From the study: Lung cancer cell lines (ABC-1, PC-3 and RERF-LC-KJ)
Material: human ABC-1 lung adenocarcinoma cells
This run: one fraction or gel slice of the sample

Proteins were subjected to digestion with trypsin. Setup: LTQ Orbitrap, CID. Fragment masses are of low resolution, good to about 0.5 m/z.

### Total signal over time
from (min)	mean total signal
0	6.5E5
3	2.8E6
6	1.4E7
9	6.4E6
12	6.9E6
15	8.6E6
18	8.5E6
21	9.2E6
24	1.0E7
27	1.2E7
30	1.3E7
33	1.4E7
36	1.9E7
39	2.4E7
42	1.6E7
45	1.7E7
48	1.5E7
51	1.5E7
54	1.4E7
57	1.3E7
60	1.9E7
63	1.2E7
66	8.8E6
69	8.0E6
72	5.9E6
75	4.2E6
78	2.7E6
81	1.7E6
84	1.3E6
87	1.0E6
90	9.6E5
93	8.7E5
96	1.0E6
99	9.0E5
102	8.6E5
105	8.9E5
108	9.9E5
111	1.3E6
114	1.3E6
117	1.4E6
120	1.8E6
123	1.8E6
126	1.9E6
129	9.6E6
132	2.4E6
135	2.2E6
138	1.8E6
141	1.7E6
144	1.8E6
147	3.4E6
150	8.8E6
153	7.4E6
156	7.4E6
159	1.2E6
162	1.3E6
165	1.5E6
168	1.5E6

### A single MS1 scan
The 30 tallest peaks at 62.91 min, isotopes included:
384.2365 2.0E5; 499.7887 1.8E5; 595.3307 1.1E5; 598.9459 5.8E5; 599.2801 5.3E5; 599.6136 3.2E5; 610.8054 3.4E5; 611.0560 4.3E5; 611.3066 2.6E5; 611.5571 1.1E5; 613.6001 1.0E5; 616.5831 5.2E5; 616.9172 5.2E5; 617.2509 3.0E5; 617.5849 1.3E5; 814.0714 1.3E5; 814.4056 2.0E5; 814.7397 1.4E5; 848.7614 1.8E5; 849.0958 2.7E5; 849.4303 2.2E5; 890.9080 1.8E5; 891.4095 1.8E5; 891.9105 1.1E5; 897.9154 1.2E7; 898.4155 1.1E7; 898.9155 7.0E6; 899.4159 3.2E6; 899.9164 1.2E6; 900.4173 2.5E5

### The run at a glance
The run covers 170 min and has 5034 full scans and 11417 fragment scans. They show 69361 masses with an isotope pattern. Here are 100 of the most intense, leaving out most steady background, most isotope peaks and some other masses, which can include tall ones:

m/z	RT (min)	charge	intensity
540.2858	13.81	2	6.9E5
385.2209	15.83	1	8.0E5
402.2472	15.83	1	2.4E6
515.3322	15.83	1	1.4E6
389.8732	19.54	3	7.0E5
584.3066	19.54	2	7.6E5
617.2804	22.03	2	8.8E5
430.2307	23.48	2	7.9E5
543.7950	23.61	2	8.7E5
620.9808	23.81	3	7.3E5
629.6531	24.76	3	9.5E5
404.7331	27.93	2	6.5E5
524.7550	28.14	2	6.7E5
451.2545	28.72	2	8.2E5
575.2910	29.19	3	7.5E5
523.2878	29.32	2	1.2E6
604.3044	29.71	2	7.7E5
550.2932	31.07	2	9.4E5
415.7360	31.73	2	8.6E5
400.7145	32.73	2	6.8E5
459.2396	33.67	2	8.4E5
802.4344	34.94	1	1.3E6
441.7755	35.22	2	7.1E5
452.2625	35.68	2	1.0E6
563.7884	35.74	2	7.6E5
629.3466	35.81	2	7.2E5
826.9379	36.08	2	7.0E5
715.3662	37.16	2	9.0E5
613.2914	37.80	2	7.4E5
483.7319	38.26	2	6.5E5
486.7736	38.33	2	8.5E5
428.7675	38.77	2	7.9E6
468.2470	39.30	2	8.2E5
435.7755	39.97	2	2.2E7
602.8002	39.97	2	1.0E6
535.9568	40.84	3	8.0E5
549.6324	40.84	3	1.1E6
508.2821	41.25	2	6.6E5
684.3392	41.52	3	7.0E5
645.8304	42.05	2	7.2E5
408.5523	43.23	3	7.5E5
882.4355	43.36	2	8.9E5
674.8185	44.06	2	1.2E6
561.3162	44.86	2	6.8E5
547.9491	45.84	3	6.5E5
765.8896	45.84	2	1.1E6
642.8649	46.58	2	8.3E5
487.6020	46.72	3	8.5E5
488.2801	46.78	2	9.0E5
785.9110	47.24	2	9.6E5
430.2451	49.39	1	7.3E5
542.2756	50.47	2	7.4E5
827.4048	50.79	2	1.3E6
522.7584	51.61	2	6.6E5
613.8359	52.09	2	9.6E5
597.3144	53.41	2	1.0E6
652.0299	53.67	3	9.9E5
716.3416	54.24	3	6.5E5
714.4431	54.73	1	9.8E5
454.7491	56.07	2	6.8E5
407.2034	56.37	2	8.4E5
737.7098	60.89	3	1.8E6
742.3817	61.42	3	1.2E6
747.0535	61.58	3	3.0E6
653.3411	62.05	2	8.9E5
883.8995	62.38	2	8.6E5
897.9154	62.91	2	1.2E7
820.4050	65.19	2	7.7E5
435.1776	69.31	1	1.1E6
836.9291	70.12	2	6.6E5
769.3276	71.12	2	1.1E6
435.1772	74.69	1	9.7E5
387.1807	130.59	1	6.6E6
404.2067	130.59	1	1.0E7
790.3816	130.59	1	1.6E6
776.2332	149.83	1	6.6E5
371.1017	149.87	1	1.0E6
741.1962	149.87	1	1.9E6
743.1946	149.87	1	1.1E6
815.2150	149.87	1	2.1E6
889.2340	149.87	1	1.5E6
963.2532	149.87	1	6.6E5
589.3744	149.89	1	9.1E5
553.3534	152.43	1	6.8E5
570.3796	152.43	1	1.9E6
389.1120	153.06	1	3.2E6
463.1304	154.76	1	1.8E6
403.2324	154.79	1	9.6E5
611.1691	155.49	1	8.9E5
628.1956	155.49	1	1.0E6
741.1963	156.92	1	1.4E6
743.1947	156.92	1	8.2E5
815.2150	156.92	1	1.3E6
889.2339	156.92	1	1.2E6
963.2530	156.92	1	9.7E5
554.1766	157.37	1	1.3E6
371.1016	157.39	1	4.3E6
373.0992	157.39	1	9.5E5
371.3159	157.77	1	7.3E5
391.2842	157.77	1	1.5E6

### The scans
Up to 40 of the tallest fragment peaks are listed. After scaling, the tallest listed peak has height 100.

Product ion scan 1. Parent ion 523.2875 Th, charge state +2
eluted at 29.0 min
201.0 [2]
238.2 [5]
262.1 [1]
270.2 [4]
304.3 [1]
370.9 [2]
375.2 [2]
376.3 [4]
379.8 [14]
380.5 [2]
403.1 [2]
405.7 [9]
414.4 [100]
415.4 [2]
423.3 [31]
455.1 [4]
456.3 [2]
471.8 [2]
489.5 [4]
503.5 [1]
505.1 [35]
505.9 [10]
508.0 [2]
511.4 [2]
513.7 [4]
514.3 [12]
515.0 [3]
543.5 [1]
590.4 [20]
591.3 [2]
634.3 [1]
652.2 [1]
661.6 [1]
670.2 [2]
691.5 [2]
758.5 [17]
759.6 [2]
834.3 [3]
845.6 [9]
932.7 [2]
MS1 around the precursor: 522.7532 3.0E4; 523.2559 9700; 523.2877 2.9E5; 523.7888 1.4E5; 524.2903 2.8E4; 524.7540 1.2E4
Possible peptides:
- LSSPATLNSR [near certain, 99%]
Fragment assignments: [(376.3, "y3"), (489.5, "y4"), (590.4, "y5"), (758.5, "y7"), (379.8, "y7(2+)"), (845.6, "y8"), (423.3, "y8(2+)"), (201.0, "b2"), (670.2, "b7"), (414.4, "y8-H2O(2+)"), (270.2, "b3-H2O"), (514.3, "parent-H2O(2+)"), (591.3, "y5 isotope"), (759.6, "y7 isotope")]

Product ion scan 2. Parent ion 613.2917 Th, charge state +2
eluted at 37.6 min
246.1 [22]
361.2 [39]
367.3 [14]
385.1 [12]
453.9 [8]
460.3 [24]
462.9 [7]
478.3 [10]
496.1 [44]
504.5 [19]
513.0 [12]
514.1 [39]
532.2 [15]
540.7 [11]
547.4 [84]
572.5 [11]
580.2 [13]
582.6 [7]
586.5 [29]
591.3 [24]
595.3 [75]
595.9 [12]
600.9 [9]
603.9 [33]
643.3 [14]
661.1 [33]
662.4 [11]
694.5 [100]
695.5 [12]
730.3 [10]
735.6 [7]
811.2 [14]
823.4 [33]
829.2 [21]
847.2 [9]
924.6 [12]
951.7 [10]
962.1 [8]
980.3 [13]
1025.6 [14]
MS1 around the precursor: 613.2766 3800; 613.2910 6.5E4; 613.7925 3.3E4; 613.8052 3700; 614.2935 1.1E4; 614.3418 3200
Possible peptides:
- EATTEFSVDAR [near certain, 99%]
Fragment assignments: [(246.1, "y2"), (361.2, "y3"), (460.3, "y4"), (547.4, "y5"), (694.5, "y6"), (823.4, "y7"), (924.6, "y8"), (462.9, "y8(2+)"), (1025.6, "y9"), (532.2, "b5"), (980.3, "b9"), (453.9, "y8-H2O(2+)"), (385.1, "b4-H2O"), (603.9, "parent-H2O(2+)"), (695.5, "y6 isotope")]

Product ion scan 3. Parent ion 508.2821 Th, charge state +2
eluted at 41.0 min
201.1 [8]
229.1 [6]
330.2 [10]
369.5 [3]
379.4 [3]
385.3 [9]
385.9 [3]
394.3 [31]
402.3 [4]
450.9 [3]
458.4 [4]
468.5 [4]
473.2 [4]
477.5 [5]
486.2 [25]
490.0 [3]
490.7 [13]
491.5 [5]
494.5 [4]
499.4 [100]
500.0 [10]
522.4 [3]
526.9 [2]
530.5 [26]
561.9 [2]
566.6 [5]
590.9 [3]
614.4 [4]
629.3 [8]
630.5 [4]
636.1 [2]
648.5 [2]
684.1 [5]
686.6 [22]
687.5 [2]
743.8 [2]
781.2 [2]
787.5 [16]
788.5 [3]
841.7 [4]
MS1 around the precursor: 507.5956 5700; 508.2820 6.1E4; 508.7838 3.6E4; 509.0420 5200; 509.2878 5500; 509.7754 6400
Possible peptides:
- DLTGVQNLR [near certain, 99%]
Fragment assignments: [(402.3, "y3"), (530.5, "y4"), (629.3, "y5"), (686.6, "y6"), (787.5, "y7"), (394.3, "y7(2+)"), (450.9, "y8(2+)"), (229.1, "b2"), (330.2, "b3"), (486.2, "b5"), (614.4, "b6"), (201.1, "a2"), (385.3, "y3-NH3 or y7-H2O(2+)"), (499.4, "parent-H2O(2+)"), (630.5, "y5 isotope"), (687.5, "y6 isotope"), (788.5, "y7 isotope")]

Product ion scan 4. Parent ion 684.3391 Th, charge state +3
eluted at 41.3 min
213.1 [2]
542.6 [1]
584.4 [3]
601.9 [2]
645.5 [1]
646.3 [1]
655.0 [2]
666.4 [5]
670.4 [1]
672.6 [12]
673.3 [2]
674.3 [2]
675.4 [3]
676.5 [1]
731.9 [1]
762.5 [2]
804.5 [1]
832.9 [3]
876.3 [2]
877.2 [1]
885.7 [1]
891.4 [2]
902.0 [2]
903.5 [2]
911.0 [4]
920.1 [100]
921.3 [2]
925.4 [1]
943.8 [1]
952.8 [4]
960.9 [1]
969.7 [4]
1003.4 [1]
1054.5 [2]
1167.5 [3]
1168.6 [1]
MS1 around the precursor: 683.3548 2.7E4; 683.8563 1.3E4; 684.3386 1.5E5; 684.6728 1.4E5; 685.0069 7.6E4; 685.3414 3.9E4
Possible peptides:
- IVSSSDVGHDEYSTQSLVK [near certain, 99%]
Fragment assignments: [(675.4, "y6"), (1054.5, "y9"), (832.9, "y15(2+)"), (876.3, "y16(2+)"), (920.1, "y17(2+)"), (969.7, "y18(2+)"), (213.1, "b2"), (952.8, "b18(2+)"), (673.3, "y12-H2O(2+)"), (911.0, "y17-H2O(2+)"), (676.5, "y6 isotope")]

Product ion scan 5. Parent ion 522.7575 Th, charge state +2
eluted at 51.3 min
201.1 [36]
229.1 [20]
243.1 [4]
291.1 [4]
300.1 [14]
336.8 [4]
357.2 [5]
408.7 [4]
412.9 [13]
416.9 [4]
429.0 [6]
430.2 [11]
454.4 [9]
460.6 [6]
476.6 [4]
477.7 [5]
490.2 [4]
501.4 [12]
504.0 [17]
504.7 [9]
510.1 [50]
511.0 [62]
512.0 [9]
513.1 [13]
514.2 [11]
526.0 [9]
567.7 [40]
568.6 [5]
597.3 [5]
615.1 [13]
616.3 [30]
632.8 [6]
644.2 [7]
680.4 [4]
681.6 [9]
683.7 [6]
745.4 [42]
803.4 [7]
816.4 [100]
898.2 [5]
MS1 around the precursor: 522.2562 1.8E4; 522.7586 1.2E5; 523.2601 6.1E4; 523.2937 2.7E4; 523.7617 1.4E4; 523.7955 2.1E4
Possible peptides:
- DLAEDAPWK [near certain, 99%]
Fragment assignments: [(430.2, "y3"), (501.4, "y4"), (616.3, "y5"), (745.4, "y6"), (816.4, "y7"), (408.7, "y7(2+)"), (229.1, "b2"), (300.1, "b3"), (597.3, "b6-H2O"), (201.1, "a2")]

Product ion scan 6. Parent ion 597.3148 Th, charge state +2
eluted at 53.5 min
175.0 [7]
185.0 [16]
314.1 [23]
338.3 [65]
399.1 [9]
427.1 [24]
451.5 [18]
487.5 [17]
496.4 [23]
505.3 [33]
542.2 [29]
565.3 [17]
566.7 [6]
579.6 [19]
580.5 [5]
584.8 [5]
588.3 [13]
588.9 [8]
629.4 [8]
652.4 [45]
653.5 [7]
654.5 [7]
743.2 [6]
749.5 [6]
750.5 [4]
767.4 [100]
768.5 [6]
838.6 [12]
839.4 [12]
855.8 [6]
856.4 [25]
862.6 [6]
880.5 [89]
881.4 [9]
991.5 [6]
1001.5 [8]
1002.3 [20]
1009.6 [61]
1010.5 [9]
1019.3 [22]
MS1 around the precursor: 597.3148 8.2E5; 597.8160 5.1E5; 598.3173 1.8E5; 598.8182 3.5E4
Possible peptides:
- ALELDSNLYR [near certain, 99%]
Fragment assignments: [(175.0, "y1"), (338.3, "y2"), (451.5, "y3"), (565.3, "y4"), (652.4, "y5"), (767.4, "y6"), (880.5, "y7"), (1009.6, "y8"), (505.3, "y8(2+)"), (185.0, "b2"), (314.1, "b3"), (427.1, "b4"), (542.2, "b5"), (629.4, "b6"), (743.2, "b7"), (856.4, "b8"), (1019.3, "b9"), (749.5, "y6-H2O"), (862.6, "y7-H2O"), (496.4, "y8-H2O(2+)"), (838.6, "b8-H2O"), (839.4, "b8-NH3"), (1001.5, "b9-H2O"), (399.1, "a4"), (588.3, "parent-H2O(2+)"), (653.5, "y5 isotope"), (768.5, "y6 isotope"), (881.4, "y7 isotope"), (1010.5, "y8 isotope")]

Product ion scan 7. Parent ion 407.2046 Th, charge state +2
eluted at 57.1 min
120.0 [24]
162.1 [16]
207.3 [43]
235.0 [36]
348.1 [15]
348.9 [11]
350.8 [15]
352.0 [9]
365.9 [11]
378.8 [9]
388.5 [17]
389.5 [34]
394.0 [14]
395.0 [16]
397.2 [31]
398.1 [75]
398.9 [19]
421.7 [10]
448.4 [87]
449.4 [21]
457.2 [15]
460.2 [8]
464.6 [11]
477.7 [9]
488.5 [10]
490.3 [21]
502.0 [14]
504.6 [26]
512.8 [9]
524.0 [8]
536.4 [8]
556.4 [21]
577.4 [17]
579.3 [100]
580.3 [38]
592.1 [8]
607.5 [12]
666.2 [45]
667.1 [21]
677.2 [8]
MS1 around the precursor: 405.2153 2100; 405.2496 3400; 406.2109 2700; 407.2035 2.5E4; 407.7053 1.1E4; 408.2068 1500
Possible peptides:
- FSMPGFK [near certain, 99%]
Fragment assignments: [(448.4, "y4"), (579.3, "y5"), (666.2, "y6"), (235.0, "b2"), (365.9, "b3"), (348.1, "b3-H2O"), (502.0, "b5-H2O"), (398.1, "parent-H2O(2+)"), (449.4, "y4 isotope"), (580.3, "y5 isotope")]

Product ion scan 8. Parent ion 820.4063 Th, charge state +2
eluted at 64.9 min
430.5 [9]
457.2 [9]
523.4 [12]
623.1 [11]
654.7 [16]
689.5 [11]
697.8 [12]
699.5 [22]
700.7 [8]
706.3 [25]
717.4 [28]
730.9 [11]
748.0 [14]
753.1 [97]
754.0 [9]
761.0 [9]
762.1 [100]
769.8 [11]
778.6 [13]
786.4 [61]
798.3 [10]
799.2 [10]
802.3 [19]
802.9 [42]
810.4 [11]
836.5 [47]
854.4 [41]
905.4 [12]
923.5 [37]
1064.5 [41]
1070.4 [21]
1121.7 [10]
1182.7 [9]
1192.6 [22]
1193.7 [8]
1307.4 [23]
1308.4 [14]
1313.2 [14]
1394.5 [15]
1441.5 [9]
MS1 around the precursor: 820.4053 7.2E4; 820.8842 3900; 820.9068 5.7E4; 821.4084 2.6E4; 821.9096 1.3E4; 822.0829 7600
Possible peptides:
- TPEELFHPLGADSQV [near certain, 99%]
Fragment assignments: [(786.4, "y8"), (923.5, "y9"), (1070.4, "y10"), (769.8, "y14(2+)"), (457.2, "b4"), (717.4, "b6"), (854.4, "b7"), (1064.5, "b9"), (1192.6, "b11"), (697.8, "b13(2+)"), (762.1, "b14(2+)"), (905.4, "y9-H2O"), (761.0, "y14-H2O(2+)"), (836.5, "b7-H2O"), (1193.7, "b11 isotope")]

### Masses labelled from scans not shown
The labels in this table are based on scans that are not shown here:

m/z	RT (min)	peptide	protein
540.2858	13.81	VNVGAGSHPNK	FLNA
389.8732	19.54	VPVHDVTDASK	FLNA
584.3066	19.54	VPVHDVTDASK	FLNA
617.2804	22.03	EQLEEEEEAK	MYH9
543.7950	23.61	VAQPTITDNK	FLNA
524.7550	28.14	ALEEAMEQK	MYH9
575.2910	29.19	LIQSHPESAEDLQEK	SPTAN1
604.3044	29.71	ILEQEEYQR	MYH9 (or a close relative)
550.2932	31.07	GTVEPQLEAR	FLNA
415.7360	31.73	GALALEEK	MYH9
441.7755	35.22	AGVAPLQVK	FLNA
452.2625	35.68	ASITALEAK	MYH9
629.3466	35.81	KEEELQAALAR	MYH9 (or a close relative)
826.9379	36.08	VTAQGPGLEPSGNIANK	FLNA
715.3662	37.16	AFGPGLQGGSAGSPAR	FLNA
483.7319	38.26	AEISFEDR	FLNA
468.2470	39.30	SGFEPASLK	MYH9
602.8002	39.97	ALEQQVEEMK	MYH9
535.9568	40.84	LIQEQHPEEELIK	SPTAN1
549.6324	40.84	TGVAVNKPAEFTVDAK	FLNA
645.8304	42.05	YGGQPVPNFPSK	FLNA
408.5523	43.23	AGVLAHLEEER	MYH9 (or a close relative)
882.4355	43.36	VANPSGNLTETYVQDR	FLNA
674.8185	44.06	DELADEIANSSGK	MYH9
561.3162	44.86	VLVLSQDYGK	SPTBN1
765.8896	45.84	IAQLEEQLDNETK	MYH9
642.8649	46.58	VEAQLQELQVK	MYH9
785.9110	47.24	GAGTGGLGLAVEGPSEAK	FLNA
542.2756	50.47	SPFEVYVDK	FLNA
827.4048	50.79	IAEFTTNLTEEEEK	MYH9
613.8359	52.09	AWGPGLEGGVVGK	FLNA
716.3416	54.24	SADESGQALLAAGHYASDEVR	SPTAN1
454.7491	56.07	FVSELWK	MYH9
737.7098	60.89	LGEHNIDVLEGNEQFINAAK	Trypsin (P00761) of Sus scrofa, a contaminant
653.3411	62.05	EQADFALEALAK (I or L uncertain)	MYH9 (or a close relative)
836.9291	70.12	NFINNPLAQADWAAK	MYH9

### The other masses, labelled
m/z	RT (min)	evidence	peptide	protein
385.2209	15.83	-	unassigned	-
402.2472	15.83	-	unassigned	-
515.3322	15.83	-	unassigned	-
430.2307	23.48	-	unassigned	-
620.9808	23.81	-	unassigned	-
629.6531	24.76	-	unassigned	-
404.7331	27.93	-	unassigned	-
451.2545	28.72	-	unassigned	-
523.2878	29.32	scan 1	LSSPATLNSR	Trypsin (P00761) of Sus scrofa, a contaminant
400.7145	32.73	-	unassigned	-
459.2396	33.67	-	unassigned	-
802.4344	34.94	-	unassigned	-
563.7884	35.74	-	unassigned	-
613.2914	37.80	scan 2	EATTEFSVDAR	FLNA
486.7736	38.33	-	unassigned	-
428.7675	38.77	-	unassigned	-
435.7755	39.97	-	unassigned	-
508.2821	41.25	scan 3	DLTGVQNLR	SPTAN1
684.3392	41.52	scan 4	IVSSSDVGHDEYSTQSLVK	SPTBN1
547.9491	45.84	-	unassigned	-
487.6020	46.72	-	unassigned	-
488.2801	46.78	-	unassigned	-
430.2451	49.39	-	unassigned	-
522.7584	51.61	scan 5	DLAEDAPWK	FLNB (or a close relative)
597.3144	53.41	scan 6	ALELDSNLYR	MYH9
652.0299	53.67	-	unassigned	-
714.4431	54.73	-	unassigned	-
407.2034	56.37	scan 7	FSMPGFK	AHNAK
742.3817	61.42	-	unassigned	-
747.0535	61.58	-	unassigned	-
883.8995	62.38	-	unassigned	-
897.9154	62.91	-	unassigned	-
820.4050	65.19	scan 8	TPEELFHPLGADSQV	SLC2A1
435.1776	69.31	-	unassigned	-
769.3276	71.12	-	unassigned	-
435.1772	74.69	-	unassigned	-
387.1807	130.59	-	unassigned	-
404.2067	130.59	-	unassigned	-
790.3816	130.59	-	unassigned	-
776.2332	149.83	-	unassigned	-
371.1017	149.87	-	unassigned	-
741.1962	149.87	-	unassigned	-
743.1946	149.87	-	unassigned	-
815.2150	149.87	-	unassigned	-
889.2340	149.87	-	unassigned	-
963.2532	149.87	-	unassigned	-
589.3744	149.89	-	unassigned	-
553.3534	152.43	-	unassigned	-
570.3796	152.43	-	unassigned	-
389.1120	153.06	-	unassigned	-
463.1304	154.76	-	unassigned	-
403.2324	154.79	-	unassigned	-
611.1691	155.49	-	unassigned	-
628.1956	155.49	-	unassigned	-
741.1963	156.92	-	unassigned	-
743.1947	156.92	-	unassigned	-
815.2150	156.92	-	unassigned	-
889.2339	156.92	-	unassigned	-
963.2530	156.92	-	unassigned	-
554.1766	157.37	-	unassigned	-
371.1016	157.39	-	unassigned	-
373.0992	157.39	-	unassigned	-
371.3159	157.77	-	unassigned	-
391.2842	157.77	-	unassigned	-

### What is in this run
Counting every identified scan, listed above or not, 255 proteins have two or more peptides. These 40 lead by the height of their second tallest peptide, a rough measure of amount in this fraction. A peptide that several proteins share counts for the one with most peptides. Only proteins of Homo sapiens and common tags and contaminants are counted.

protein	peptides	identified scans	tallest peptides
Trypsin (P00761, Sus scrofa), a common contaminant	7	41	1.1E7 1.8E6 1.2E6
Myosin-9 (MYH9, P35579)	89	188	1.3E6 1.2E6 1.1E6
Filamin-A (FLNA, P21333)	91	143	1.1E6 1.1E6 1.0E6
Spectrin alpha chain, non-erythrocytic 1 (SPTAN1, Q13813)	128	176	8.0E5 7.5E5 6.8E5
Spectrin beta chain, non-erythrocytic 1 (SPTBN1, Q01082)	107	171	7.0E5 6.8E5 6.1E5
Filamin-B (FLNB, O75369)	96	135	7.6E5 6.6E5 6.3E5
Ubiquitin-ribosomal protein eL40 fusion protein (UBA52, P62987) (or a close relative)	4	7	1.1E6 6.6E5 1.6E5
Neuroblast differentiation-associated protein AHNAK (AHNAK, Q09666)	105	115	8.4E5 6.5E5 6.2E5
Solute carrier family 2, facilitated glucose transporter member 1 (SLC2A1, P11166)	8	13	7.7E5 6.3E5 4.0E5
Nuclear mitotic apparatus protein 1 (NUMA1, Q14980)	95	144	6.3E5 5.9E5 5.9E5
Actin, cytoplasmic 2 (ACTG1, P63261) (or a close relative)	14	20	4.8E5 4.1E5 4.0E5
Eukaryotic translation initiation factor 4 gamma 1 (EIF4G1, Q04637)	43	60	5.1E5 4.0E5 4.0E5
Elongation factor 1-alpha 1 (EEF1A1, P68104) (or a close relative)	11	15	8.7E5 4.0E5 2.6E5
Plectin (PLEC, Q15149)	170	197	3.7E5 3.7E5 3.5E5
Protein AHNAK2 (AHNAK2, Q8IVF2)	47	50	4.6E5 3.5E5 1.7E5
Fatty acid synthase (FASN, P49327)	68	81	3.2E5 3.1E5 3.0E5
Myoferlin (MYOF, Q9NZM1)	60	74	3.6E5 3.0E5 2.6E5
Reticulon-4 (RTN4, Q9NQC3)	9	9	2.3E5 2.3E5 4.8E4
Envoplakin (EVPL, Q92817)	59	71	2.9E5 2.2E5 2.1E5
Talin-1 (TLN1, Q9Y490)	64	79	2.6E5 2.1E5 1.9E5
Desmoplakin (DSP, P15924)	67	70	2.4E5 1.9E5 1.9E5
L-lactate dehydrogenase B chain (LDHB, P07195)	8	9	2.4E5 1.9E5 1.5E5
Tight junction protein 1 (TJP1, Q07157)	49	57	2.0E5 1.8E5 1.8E5
ADP/ATP translocase 2 (SLC25A5, P05141)	6	6	1.9E5 1.6E5 1.4E5
Ras GTPase-activating-like protein IQGAP1 (IQGAP1, P46940)	39	43	1.8E5 1.5E5 1.1E5
Heat shock protein HSP 90-beta (HSP90AB1, P08238)	20	21	1.6E5 1.5E5 1.5E5
L-lactate dehydrogenase A chain (LDHA, P00338)	6	8	1.6E5 1.5E5 9.9E4
Treacle protein (TCOF1, Q13428)	25	29	1.4E5 1.4E5 9.8E4
Stalled ribosome sensor GCN1 (GCN1, Q92616)	38	43	5.6E5 1.3E5 1.2E5
Fibronectin (FN1, P02751)	23	25	1.9E5 1.3E5 1.1E5
Nucleoprotein TPR (TPR, P12270)	58	59	1.3E5 1.2E5 1.0E5
Ribosome-binding protein 1 (RRBP1, Q9P2E9)	42	47	1.7E5 1.2E5 1.2E5
Multifunctional protein CAD (CAD, P27708)	35	36	1.2E5 1.2E5 1.1E5
Sodium-dependent phosphate transport protein 2B (SLC34A2, O95436)	9	9	1.7E5 1.2E5 1.1E5
Signal peptide peptidase (HM13, Q8TCT9)	7	9	1.8E5 1.2E5 7.0E4
Periplakin (PPL, O60437)	52	56	1.1E5 1.1E5 9.3E4
Protein transport protein Sec16A (SEC16A, O15027)	35	36	1.4E5 1.1E5 1.0E5
U5 small nuclear ribonucleoprotein 200 kDa helicase (SNRNP200, O75643)	33	35	1.1E5 1.1E5 9.6E4
Myosin-14 (MYH14, Q7Z406)	44	49	1.0E5 1.0E5 1.0E5
Cytoskeleton-associated protein 5 (CKAP5, Q14008)	31	35	1.3E5 1.0E5 1.0E5